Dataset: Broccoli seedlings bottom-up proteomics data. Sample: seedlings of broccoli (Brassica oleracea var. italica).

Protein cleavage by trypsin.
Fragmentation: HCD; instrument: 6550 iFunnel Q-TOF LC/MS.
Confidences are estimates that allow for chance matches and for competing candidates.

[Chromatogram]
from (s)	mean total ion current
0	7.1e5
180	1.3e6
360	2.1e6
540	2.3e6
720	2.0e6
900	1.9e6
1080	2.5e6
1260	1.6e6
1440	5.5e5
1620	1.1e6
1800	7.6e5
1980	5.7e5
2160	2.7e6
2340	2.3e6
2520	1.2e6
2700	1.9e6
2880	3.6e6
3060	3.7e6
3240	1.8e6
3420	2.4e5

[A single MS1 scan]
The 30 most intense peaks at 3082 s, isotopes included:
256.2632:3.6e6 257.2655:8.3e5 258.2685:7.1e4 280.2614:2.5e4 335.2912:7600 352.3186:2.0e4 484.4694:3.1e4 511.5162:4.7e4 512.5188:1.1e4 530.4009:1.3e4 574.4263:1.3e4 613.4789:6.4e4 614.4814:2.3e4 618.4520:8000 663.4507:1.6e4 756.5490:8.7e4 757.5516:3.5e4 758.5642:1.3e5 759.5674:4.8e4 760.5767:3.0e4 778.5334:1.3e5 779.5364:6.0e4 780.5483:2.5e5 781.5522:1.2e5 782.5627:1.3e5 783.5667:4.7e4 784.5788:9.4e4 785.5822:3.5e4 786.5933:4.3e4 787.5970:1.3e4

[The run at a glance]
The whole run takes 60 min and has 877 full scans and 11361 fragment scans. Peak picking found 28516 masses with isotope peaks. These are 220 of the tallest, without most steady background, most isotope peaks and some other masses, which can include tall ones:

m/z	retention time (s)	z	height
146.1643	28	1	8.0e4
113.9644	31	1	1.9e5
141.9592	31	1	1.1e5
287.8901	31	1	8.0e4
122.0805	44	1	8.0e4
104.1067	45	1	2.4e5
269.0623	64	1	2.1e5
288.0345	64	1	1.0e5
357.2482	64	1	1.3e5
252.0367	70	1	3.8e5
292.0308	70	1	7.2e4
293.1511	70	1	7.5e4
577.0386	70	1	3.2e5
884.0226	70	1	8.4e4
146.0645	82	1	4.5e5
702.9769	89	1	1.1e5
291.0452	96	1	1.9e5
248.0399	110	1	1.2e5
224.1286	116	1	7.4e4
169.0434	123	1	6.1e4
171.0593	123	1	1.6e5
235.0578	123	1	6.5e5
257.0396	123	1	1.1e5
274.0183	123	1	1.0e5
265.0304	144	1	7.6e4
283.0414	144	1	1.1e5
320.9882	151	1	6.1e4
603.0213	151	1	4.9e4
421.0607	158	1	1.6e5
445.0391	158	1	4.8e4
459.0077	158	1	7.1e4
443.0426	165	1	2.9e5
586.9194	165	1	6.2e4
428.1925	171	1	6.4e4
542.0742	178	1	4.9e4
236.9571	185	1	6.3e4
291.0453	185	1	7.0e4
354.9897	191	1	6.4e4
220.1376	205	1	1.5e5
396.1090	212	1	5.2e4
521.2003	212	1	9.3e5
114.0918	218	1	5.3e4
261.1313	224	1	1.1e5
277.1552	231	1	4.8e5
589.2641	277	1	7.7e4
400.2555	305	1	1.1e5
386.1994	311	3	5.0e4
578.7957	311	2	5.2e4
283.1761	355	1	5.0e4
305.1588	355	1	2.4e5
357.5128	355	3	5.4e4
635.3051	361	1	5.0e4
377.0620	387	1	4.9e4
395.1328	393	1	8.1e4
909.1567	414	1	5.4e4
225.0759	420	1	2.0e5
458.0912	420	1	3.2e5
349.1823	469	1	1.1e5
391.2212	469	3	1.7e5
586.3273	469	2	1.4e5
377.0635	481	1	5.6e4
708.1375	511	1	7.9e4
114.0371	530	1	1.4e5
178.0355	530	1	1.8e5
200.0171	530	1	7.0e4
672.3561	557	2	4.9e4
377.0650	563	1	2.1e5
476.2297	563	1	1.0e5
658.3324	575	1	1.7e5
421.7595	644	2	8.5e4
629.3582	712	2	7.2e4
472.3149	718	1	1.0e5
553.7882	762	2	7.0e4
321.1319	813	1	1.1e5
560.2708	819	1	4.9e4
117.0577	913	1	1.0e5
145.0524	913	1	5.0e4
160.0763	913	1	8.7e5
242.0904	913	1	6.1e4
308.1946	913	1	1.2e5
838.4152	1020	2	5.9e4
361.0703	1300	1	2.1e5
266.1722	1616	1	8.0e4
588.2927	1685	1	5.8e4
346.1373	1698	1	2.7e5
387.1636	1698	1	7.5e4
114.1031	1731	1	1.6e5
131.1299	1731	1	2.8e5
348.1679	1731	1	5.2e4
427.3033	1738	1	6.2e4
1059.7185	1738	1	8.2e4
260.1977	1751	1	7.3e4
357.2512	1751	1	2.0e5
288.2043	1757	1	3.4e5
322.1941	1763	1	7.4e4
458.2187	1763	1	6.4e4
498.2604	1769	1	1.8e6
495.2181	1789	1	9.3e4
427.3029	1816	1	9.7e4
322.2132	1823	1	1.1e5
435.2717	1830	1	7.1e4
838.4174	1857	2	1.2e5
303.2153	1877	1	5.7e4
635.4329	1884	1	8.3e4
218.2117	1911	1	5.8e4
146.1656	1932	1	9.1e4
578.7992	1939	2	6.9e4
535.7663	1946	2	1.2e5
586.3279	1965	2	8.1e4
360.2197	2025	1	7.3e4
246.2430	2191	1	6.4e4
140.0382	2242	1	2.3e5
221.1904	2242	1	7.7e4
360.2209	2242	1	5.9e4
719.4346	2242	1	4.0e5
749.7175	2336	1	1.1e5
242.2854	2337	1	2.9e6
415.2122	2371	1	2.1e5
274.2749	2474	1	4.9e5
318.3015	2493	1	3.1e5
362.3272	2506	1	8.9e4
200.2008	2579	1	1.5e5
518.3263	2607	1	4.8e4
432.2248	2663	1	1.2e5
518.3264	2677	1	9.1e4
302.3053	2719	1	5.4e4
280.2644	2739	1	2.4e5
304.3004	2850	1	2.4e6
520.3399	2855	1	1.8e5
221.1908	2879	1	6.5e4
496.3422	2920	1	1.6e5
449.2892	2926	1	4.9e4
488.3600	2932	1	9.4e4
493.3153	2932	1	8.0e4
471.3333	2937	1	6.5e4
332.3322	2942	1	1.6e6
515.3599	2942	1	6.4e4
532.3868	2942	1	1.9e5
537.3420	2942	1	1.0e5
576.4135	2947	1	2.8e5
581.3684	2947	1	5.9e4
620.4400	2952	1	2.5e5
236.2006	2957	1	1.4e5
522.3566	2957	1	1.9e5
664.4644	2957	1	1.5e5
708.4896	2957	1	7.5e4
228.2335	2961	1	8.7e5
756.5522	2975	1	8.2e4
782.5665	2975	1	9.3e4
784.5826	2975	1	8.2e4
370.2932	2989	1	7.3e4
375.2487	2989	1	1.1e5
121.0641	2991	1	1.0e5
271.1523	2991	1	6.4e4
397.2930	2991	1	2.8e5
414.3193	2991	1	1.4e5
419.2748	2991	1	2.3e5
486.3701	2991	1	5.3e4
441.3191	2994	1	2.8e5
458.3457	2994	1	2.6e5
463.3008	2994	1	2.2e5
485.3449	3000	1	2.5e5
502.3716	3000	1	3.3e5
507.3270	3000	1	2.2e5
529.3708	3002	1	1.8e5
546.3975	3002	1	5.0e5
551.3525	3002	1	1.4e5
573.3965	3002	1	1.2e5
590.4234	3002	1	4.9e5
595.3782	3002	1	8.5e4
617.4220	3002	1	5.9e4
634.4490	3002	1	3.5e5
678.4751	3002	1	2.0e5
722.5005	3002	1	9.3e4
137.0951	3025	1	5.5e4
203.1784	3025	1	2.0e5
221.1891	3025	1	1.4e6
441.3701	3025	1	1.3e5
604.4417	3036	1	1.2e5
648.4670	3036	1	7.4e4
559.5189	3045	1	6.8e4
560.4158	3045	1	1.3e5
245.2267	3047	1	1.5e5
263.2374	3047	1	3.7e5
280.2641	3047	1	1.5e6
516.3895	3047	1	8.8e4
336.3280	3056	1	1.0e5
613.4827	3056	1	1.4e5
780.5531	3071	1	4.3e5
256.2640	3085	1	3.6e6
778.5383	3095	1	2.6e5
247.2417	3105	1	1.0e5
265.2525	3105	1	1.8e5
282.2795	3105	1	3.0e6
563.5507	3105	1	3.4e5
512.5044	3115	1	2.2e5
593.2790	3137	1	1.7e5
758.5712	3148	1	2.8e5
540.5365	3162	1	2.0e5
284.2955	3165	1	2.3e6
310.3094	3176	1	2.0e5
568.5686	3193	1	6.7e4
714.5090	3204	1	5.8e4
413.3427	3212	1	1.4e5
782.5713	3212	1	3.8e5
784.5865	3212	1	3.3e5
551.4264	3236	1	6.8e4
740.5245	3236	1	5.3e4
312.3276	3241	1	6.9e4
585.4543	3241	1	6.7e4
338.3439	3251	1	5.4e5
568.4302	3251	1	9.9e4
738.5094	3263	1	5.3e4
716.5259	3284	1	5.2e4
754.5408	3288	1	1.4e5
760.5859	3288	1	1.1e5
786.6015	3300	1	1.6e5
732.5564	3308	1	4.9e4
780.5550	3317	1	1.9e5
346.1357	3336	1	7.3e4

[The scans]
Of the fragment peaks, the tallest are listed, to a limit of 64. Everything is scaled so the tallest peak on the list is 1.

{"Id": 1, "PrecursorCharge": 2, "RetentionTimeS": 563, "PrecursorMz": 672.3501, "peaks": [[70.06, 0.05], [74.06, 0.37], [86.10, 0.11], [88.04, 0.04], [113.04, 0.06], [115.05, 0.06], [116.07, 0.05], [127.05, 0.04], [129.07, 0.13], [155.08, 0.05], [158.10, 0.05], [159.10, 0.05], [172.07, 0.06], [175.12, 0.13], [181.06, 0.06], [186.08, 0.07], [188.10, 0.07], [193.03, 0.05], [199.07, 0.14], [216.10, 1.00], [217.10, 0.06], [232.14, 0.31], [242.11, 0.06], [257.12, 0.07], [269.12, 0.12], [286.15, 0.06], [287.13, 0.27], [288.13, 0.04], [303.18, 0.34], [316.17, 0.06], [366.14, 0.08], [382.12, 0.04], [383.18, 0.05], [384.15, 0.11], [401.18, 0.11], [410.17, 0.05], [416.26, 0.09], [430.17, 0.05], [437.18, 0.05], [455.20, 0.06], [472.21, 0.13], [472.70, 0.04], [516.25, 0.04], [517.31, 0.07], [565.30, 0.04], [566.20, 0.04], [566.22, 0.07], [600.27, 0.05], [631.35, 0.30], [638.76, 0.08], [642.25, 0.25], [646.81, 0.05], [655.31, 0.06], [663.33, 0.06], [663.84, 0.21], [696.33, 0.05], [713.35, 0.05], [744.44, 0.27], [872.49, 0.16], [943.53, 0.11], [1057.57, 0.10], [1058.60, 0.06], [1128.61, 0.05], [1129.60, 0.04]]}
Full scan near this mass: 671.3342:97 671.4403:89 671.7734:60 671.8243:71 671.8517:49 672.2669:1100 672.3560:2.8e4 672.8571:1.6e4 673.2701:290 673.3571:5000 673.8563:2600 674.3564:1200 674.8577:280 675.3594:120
Peak identities: y1 +R 175.12, y2 +G 232.14, y3 +A 303.18, y4 +L 416.26, y5 +T 517.31, y6 +N 631.35, y7 +I 744.44, y8 +Q 872.49, y9 +A 943.53, y10 +N 1057.57, y11 +A 1128.61, b2 +TN 216.10, b3 +A 287.13, b4 +N 401.18, b5 +A 472.21, b6 +Q 600.27, b7 +I 713.35, y3-NH3 286.15, b2-NH3 199.07, b3-H2O 269.12, b4-NH3 384.15, b5-NH3 455.20, b7-NH3 696.33, a1 74.06, a2 188.10, precursor-NH3 2+ 663.84, AG internal 129.07, NA internal 186.08, ANA internal 257.12, imm. L/I 86.10
Possible peptides:
* TNANAQINTLAGR, 99%
Protein: 11S globulin (BOLC7T43205H, A0A3P6EW49)

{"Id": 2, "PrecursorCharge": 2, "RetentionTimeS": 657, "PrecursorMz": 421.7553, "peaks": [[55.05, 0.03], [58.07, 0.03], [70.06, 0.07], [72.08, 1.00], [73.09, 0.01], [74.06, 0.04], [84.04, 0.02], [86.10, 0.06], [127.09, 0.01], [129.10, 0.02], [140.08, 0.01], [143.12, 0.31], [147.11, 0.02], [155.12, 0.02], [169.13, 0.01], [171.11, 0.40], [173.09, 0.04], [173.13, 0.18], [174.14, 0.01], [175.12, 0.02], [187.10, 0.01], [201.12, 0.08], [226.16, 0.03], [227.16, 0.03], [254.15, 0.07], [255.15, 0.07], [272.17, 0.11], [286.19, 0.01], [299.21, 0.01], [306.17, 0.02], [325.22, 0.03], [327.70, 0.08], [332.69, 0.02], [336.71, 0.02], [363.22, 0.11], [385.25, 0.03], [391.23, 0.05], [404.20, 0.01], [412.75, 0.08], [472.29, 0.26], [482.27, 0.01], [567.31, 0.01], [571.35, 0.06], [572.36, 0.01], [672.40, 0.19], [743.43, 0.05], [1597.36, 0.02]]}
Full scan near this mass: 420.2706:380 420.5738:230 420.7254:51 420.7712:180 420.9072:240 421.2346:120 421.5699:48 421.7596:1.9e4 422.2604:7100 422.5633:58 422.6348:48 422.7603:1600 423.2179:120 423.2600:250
Peak identities: y1 +R 175.12, y2 +P 272.17, y3 +L 385.25, y4 +S 472.29, y5 2+ +V 286.19, y6 +T 672.40, y6 2+ 336.71, y7 +A 743.43, b2 +VA 171.11, b6 571.35, y2-NH3 255.15, y6-H2O 2+ 327.70, y7-H2O 2+ 363.22, b3-H2O 254.15, a2 143.12, precursor-H2O 2+ 412.75, AT internal 173.09, TV-CO internal 173.13, TV internal 201.12, imm. P 70.06, imm. V 72.08, imm. T 74.06, imm. L/I 86.10, imm. V M+1 73.09
Possible peptides:
* VATVSLPR, 99%
Protein: Trypsin (P00761, Sus scrofa), a common contaminant

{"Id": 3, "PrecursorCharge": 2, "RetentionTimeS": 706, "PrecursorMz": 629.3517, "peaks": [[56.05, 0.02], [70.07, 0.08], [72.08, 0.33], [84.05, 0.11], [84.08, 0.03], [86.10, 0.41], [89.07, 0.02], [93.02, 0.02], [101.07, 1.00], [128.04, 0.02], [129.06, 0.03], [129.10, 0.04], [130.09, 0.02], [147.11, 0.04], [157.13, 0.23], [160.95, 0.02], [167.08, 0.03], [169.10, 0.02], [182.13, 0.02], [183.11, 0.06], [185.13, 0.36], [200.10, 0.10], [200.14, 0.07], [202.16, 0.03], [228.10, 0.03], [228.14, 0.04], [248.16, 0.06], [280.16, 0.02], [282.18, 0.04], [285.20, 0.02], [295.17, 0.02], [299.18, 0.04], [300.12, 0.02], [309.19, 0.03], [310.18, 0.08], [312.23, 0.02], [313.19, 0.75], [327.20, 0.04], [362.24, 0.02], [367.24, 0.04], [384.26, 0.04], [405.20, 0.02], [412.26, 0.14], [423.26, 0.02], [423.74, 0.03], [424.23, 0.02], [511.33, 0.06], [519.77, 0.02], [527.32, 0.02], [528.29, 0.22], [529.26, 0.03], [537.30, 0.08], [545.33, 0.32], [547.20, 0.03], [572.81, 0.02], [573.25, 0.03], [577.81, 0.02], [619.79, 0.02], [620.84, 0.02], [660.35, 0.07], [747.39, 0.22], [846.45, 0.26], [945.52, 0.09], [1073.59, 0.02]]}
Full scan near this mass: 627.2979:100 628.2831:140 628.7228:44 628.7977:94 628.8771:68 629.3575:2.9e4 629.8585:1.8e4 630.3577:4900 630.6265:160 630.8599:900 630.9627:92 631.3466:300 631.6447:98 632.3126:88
Peak identities: y1 +K 147.11, y2 +T 248.16, y5 +PSL 545.33, y6 +D 660.35, y7 +S 747.39, y8 +V 846.45, y8 2+ 423.74, y9 +V 945.52, y10 +Q 1073.59, y10 2+ 537.30, y11 2+ +A 572.81, b2 +LA 185.13, b3 +Q 313.19, b4 +V 412.26, b5 +V 511.33, y1-H2O 129.10, y1-NH3 130.09, y5-H2O 527.32, y5-NH3 528.29, b3-H2O 295.17, a2 157.13, a4 384.26, precursor-NH3 2+ 620.84, AQ internal 200.10, QV internal 228.14, SDP internal 300.12, imm. P 70.07, imm. V 72.08, imm. Q-NH3 84.05, imm. K-NH3 84.08, imm. L/I 86.10, imm. Q 101.07
Possible peptides:
* LAQVVSDPSLTK, 99%
Protein: NADPH-protochlorophyllide oxidoreductase (BOLC1T02306H, A0A3P6EXS9)

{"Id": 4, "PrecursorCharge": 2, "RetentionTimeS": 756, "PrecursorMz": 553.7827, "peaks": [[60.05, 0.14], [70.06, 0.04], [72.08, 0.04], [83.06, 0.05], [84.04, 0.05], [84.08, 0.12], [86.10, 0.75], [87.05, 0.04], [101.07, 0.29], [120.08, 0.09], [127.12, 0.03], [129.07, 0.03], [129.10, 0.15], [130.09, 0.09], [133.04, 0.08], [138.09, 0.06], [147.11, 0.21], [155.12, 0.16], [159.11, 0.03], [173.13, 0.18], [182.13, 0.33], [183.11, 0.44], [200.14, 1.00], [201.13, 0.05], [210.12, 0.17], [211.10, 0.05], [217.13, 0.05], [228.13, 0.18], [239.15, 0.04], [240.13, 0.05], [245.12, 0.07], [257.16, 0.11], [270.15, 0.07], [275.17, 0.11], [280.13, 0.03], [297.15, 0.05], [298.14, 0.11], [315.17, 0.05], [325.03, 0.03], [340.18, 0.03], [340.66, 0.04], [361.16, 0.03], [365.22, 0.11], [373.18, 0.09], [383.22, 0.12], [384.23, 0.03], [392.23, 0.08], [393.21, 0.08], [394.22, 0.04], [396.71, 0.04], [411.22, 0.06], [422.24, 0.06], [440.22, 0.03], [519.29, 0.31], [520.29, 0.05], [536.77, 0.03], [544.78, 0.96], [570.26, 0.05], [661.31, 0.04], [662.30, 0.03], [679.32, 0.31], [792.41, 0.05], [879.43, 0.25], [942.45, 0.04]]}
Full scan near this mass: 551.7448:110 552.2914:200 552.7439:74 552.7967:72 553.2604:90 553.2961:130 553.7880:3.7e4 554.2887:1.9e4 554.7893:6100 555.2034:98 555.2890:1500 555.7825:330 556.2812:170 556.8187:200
Peak identities: y1 +K 147.11, y2 +Q 275.17, y3 +F 422.24, y4 +P 519.29, y5 +C(+57.02) 679.32, y6 +I 792.41, y6 2+ 396.71, y7 +S 879.43, y7 2+ 440.22, b2 +QV 228.13, b3 +S 315.17, y1-H2O 129.10, y1-NH3 130.09, y2-H2O 257.16, y5-NH3 662.30, b2-H2O 210.12, b2-NH3 211.10, b3-H2O 297.15, b3-NH3 298.14, b4-NH3 411.22, b5-H2O 570.26, b8-H2O 942.45, a1 101.07, a2 200.14, precursor-H2O 2+ 544.78, PFQ internal 373.18, imm. S 60.05, imm. P 70.06, imm. V 72.08, imm. Q-NH3 84.04, imm. K-NH3 84.08, imm. L/I 86.10, imm. F 120.08
Possible peptides:
* QVSIC(+57.02)PFQK, 99%
Protein: Bifunctional inhibitor/plant lipid transfer protein/seed storage helical domain-containing protein (BOLC3T13500H, A0A3P6A066)

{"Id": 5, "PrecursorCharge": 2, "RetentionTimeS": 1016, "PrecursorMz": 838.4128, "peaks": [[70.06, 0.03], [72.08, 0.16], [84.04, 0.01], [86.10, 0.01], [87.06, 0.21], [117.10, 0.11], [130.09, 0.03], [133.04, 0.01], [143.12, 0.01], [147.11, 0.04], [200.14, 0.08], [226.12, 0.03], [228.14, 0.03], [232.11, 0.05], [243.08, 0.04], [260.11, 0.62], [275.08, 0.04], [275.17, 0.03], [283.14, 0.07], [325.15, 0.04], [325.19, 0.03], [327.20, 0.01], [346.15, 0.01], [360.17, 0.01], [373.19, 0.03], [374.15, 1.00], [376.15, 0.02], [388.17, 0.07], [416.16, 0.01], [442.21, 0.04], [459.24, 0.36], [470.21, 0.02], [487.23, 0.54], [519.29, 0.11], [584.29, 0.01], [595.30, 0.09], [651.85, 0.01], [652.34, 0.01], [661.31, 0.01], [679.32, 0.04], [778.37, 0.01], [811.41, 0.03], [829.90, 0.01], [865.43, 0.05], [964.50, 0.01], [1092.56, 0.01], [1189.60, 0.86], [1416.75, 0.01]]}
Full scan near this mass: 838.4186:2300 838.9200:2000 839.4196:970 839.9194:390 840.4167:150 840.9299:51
Peak identities: y1 +K 147.11, y2 +Q 275.17, y4 +PF 519.29, y5 +C(+57.02) 679.32, y7 +SV 865.43, y8 +V 964.50, y9 +Q 1092.56, y10 +P 1189.60, y10 2+ 595.30, y11 2+ +I 651.85, y12 +N 1416.75, b2 +VC(+57.02) 260.11, b3 +N 374.15, b4 +I 487.23, b5 +P 584.29, b7 +QV 811.41, y1-NH3 130.09, b4-NH3 470.21, a2 232.11, a3 346.15, a4 459.24, precursor-NH3 2+ 829.90, PQ internal 226.12, C(+57.02)N internal 275.08, NIP internal 325.19, PFQ internal 373.19, C(+57.02)NI internal 388.17, imm. P 70.06, imm. V 72.08, imm. Q-NH3 84.04, imm. L/I 86.10, imm. N 87.06, imm. C(cam) 133.04
Possible peptides:
* VC(+57.02)NIPQVSVC(+57.02)PFQK, 99%
Protein: Bifunctional inhibitor/plant lipid transfer protein/seed storage helical domain-containing protein (BOLC1T03708H, A0A3P6GAV5)

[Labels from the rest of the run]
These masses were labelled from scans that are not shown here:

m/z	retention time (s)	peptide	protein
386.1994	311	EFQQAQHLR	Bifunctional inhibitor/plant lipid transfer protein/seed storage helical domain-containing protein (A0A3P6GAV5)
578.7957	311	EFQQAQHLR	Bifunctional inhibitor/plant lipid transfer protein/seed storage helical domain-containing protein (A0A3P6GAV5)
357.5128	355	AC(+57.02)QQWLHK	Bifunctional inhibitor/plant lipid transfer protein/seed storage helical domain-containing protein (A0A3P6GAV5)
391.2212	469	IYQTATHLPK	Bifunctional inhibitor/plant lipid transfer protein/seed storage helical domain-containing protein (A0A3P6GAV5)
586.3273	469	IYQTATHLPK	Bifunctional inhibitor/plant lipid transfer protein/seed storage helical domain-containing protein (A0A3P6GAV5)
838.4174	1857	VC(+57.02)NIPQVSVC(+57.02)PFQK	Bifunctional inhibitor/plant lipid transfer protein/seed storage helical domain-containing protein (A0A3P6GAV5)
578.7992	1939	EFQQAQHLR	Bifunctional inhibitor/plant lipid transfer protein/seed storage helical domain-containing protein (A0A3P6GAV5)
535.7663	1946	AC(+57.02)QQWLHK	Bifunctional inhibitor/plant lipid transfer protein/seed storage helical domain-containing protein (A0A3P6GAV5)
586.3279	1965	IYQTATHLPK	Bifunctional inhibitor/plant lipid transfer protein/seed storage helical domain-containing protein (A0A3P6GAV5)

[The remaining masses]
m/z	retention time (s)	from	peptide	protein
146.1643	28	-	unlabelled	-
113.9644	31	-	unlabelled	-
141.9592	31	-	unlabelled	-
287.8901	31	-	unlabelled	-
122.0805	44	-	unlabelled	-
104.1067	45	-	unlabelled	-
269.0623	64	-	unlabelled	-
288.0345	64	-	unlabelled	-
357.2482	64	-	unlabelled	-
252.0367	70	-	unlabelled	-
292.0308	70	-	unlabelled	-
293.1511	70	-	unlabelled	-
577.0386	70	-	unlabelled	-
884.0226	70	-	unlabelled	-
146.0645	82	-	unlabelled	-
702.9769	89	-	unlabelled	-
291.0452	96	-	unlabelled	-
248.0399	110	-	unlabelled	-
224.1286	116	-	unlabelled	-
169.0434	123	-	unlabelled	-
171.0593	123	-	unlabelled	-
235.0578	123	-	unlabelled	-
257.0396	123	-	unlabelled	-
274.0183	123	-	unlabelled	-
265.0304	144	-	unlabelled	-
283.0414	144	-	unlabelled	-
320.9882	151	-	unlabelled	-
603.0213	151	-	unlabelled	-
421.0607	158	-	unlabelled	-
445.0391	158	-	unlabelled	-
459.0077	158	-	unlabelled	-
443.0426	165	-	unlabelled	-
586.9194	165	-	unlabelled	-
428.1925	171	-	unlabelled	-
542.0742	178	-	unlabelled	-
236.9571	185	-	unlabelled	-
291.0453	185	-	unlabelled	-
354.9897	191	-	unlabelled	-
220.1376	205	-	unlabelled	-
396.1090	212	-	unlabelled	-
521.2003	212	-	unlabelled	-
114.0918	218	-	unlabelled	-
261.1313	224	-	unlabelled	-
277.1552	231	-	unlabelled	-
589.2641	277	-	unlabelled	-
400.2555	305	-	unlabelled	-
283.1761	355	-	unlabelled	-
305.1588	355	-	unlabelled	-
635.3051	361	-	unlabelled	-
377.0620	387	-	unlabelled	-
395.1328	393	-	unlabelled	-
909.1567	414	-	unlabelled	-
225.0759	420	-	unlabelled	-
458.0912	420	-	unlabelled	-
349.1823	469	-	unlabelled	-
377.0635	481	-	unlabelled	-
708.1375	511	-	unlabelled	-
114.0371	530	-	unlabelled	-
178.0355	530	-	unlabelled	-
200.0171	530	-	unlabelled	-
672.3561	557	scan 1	TNANAQINTLAGR	11S globulin (A0A3P6EW49)
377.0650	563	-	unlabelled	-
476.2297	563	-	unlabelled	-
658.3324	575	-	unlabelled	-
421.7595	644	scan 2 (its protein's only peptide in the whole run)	VATVSLPR	Trypsin (P00761) of Sus scrofa, a contaminant (rests on one peptide)
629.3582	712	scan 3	LAQVVSDPSLTK	NADPH-protochlorophyllide oxidoreductase (A0A3P6EXS9)
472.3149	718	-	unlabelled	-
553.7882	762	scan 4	QVSIC(+57.02)PFQK	Bifunctional inhibitor/plant lipid transfer protein/seed storage helical domain-containing protein (A0A3P6A066)
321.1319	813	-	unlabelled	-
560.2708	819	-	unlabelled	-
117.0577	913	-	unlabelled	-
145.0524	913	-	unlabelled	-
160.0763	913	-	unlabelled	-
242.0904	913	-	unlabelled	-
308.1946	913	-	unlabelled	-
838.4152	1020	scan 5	VC(+57.02)NIPQVSVC(+57.02)PFQK	Bifunctional inhibitor/plant lipid transfer protein/seed storage helical domain-containing protein (A0A3P6GAV5)
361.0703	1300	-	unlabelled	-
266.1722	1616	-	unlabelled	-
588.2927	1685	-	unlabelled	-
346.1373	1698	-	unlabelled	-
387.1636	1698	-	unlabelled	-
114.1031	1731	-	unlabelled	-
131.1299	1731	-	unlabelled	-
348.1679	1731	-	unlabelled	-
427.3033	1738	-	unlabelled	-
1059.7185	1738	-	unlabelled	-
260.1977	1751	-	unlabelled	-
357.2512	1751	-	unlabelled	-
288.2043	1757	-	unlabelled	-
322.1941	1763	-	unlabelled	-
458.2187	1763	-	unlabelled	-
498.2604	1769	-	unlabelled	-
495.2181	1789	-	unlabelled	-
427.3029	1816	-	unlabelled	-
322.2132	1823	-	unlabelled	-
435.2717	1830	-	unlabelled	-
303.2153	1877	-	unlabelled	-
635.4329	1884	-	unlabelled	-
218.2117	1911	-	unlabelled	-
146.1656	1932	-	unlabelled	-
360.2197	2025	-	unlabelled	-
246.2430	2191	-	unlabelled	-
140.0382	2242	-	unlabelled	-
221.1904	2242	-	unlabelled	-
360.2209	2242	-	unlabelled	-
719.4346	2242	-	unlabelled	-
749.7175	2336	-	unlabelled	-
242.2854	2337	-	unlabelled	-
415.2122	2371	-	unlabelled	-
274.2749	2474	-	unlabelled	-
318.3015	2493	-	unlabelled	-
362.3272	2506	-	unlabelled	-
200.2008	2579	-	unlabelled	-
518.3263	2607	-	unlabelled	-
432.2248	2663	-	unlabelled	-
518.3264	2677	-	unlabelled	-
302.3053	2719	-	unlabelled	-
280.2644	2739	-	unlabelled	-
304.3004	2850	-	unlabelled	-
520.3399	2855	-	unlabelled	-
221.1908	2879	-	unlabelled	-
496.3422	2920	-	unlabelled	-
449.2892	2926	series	probably an ethoxylated polymer, one of a series 44.026 Da apart in neutral mass	-
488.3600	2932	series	probably an ethoxylated polymer, one of a series 44.026 Da apart in neutral mass	-
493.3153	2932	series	probably an ethoxylated polymer, one of a series 44.026 Da apart in neutral mass	-
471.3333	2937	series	probably an ethoxylated polymer, one of a series 44.026 Da apart in neutral mass	-
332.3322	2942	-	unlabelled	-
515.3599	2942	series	probably an ethoxylated polymer, one of a series 44.026 Da apart in neutral mass	-
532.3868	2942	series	probably an ethoxylated polymer, one of a series 44.026 Da apart in neutral mass	-
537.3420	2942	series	probably an ethoxylated polymer, one of a series 44.026 Da apart in neutral mass	-
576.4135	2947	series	probably an ethoxylated polymer, one of a series 44.026 Da apart in neutral mass	-
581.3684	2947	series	probably an ethoxylated polymer, one of a series 44.026 Da apart in neutral mass	-
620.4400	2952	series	probably an ethoxylated polymer, one of a series 44.026 Da apart in neutral mass	-
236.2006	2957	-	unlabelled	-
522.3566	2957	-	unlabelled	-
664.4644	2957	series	probably an ethoxylated polymer, one of a series 44.026 Da apart in neutral mass	-
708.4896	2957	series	probably an ethoxylated polymer, one of a series 44.026 Da apart in neutral mass	-
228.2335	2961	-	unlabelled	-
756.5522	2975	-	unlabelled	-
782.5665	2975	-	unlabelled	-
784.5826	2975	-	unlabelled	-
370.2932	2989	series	probably an ethoxylated polymer, one of a series 44.026 Da apart in neutral mass	-
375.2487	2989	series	probably an ethoxylated polymer, one of a series 44.026 Da apart in neutral mass	-
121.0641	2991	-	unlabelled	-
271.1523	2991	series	probably an ethoxylated polymer, one of a series 44.026 Da apart in neutral mass	-
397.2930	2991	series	probably an ethoxylated polymer, one of a series 44.026 Da apart in neutral mass	-
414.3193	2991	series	probably an ethoxylated polymer, one of a series 44.026 Da apart in neutral mass	-
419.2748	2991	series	probably an ethoxylated polymer, one of a series 44.026 Da apart in neutral mass	-
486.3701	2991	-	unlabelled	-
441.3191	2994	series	probably an ethoxylated polymer, one of a series 44.026 Da apart in neutral mass	-
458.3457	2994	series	probably an ethoxylated polymer, one of a series 44.026 Da apart in neutral mass	-
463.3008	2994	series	probably an ethoxylated polymer, one of a series 44.026 Da apart in neutral mass	-
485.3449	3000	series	probably an ethoxylated polymer, one of a series 44.026 Da apart in neutral mass	-
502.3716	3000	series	probably an ethoxylated polymer, one of a series 44.026 Da apart in neutral mass	-
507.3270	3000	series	probably an ethoxylated polymer, one of a series 44.026 Da apart in neutral mass	-
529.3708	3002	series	probably an ethoxylated polymer, one of a series 44.026 Da apart in neutral mass	-
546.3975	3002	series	probably an ethoxylated polymer, one of a series 44.026 Da apart in neutral mass	-
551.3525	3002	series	probably an ethoxylated polymer, one of a series 44.026 Da apart in neutral mass	-
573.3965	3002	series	probably an ethoxylated polymer, one of a series 44.026 Da apart in neutral mass	-
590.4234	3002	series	probably an ethoxylated polymer, one of a series 44.026 Da apart in neutral mass	-
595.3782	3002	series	probably an ethoxylated polymer, one of a series 44.026 Da apart in neutral mass	-
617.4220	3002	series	probably an ethoxylated polymer, one of a series 44.026 Da apart in neutral mass	-
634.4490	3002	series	probably an ethoxylated polymer, one of a series 44.026 Da apart in neutral mass	-
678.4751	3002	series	probably an ethoxylated polymer, one of a series 44.026 Da apart in neutral mass	-
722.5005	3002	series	probably an ethoxylated polymer, one of a series 44.026 Da apart in neutral mass	-
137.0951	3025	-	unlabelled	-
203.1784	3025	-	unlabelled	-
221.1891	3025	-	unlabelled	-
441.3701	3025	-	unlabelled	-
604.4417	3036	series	probably an ethoxylated polymer, one of a series 44.026 Da apart in neutral mass	-
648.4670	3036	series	probably an ethoxylated polymer, one of a series 44.026 Da apart in neutral mass	-
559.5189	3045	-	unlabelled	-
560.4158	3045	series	probably an ethoxylated polymer, one of a series 44.026 Da apart in neutral mass	-
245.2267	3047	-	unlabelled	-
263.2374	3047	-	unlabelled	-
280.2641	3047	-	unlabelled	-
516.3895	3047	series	probably an ethoxylated polymer, one of a series 44.026 Da apart in neutral mass	-
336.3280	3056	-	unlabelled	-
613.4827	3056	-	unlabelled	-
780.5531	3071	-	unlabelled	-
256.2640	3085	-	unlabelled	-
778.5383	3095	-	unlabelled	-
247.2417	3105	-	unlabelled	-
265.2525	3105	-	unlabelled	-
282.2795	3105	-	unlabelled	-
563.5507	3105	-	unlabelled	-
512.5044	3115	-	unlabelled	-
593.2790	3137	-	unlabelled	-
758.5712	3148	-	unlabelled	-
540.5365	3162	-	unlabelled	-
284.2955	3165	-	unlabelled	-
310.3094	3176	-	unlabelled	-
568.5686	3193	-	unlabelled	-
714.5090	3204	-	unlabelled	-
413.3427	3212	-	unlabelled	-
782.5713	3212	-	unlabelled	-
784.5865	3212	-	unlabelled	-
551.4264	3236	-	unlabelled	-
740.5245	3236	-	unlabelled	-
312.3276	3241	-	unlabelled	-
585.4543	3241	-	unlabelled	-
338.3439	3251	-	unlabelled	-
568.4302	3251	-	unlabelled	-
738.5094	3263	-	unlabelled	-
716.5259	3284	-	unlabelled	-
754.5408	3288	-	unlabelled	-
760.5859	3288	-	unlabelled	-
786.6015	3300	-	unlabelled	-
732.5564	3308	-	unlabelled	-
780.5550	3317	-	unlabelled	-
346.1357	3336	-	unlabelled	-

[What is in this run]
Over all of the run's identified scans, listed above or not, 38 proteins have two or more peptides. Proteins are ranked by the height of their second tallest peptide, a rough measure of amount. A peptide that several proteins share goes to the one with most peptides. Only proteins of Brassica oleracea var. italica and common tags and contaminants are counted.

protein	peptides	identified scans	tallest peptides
Bifunctional inhibitor/plant lipid transfer protein/seed storage helical domain-containing protein (BOLC1T03708H, A0A3P6GAV5)	18	230	1.7e5 1.2e5 1.2e5
Bifunctional inhibitor/plant lipid transfer protein/seed storage helical domain-containing protein (BOLC3T13500H, A0A3P6A066)	6	49	7.0e4 4.6e4 2700
11S globulin (BOLC7T43205H, A0A3P6EW49)	13	65	4.9e4 2.6e4 1.3e4
Tr-type G domain-containing protein (BOLC5T29361H, A0A3P6F3H2)	4	29	2.4e4 2.2e4 2700
Oleosin (BOLC4T26321H, A0A3P6C0K5)	4	14	2.9e4 2.2e4 3800
11S globulin (BOLC5T29001H, A0A3P6F2H2)	9	35	1.9e4 1.3e4 8100
Glyceraldehyde-3-phosphate dehydrogenase (BOLC1T05761H, A0A3P6GAF7)	8	26	1.4e4 1.3e4 4500
Ribulose bisphosphate carboxylase large chain (rbcL, P48686)	13	62	2.4e4 1.2e4 1.0e4
Ribulose bisphosphate carboxylase small subunit (rbcS, A0A075M3S5)	5	23	1.7e4 1.0e4 6700
11S globulin (BOLC1T01059H, A0A3P6F8X0)	11	58	8900 7200 7100
Uncharacterized protein (BOLC9T55136H, A0A3P6DF70)	6	17	7500 6900 2600
NADPH-protochlorophyllide oxidoreductase (BOLC1T02306H, A0A3P6EXS9)	7	27	7.2e4 6300 3200
Oleosin (BOLC3T16223H, A0A3P6B831)	3	5	4200 3800 2600
Adenosylhomocysteinase (BOLC8T47600H, A0A3P6G433)	4	9	8700 3700 2600
MBD domain-containing protein (BOLC9T58040H, A0A3P6DMW3)	2	7	4000 3700
Fructose-bisphosphate aldolase (BOLC4T25574H, A0A3P6CRY4)	6	10	3800 3600 3300
Tubulin alpha chain (BOLC3T21256H, A0A3P6BPJ1)	2	5	5300 3300
superoxide dismutase (BOLC8T52509H, A0A3P6G2T8)	2	9	1.2e4 3100
Ubiquitin-like domain-containing protein (BOLC4T22888H, A0A3P6BTS6)	2	10	7200 3000
HSP22 (HSP22, G1EIM7)	3	6	7300 3000 0
Malate dehydrogenase (BOLC5T29041H, A0A3P6F2K8)	3	3	5200 3000 1300
Uncharacterized protein (BOLC1T03430H, A0A3P6FVI3)	4	6	3800 2700 2000
40S ribosomal protein S14 (BOLC3T16757H, A0A3P6B5V6)	2	4	3600 2600
5-methyltetrahydropteroyltriglutamate--homocysteine S-methyltransferase (BOLC2T06855H, A0A3P6DKU9)	3	8	5900 2300 500
Oleosin (BOLC9T53291H, A0A3P6DNC8)	3	9	3500 2200 1800
glutathione transferase (BOLC2T09943H, A0A3P6CZ35)	3	5	3100 2000 1200
ATP synthase subunit alpha (BOLC4T23499H, A0A3P6C9T6)	3	6	3200 1800 1400
nitrilase (BOLC2T06793H, A0A3P6CLD7)	2	2	1900 1800
Hydroxyproline O-arabinosyltransferase-like domain-containing protein (BOLC3T13204H, A0A3P6A9S1)	2	4	2100 1600
thioglucosidase (TGG1, A0A678XDV3)	2	2	2600 1400
Oleosin (BOLC7T45893H, A0A3P6E7Z2)	2	4	1.4e4 1300
Bifunctional inhibitor/plant lipid transfer protein/seed storage helical domain-containing protein (BOLC8T48701H, A0A3P6GH33)	2	6	1.6e4 1100
Large ribosomal subunit protein uL10-like insertion domain-containing protein (BOLC3T16647H, A0A3P6B9D5)	2	3	3000 1100
Protein groES (BOLC8T49323H, A0A3P6G9U0)	2	2	1300 1000
14-3-3 domain-containing protein (BOLC4T26094H, A0A3P6C7K4)	2	3	5000 790
glutamine synthetase (BOLC5T33588H, A0A3P6FFM4)	2	3	2900 740
60S ribosomal protein L12 (BOLC4T28073H, A0A3P6CL56)	2	4	2000 0
Uncharacterized protein (BOLC5T34011H, A0A3P6FFK6)	2	2	1200 0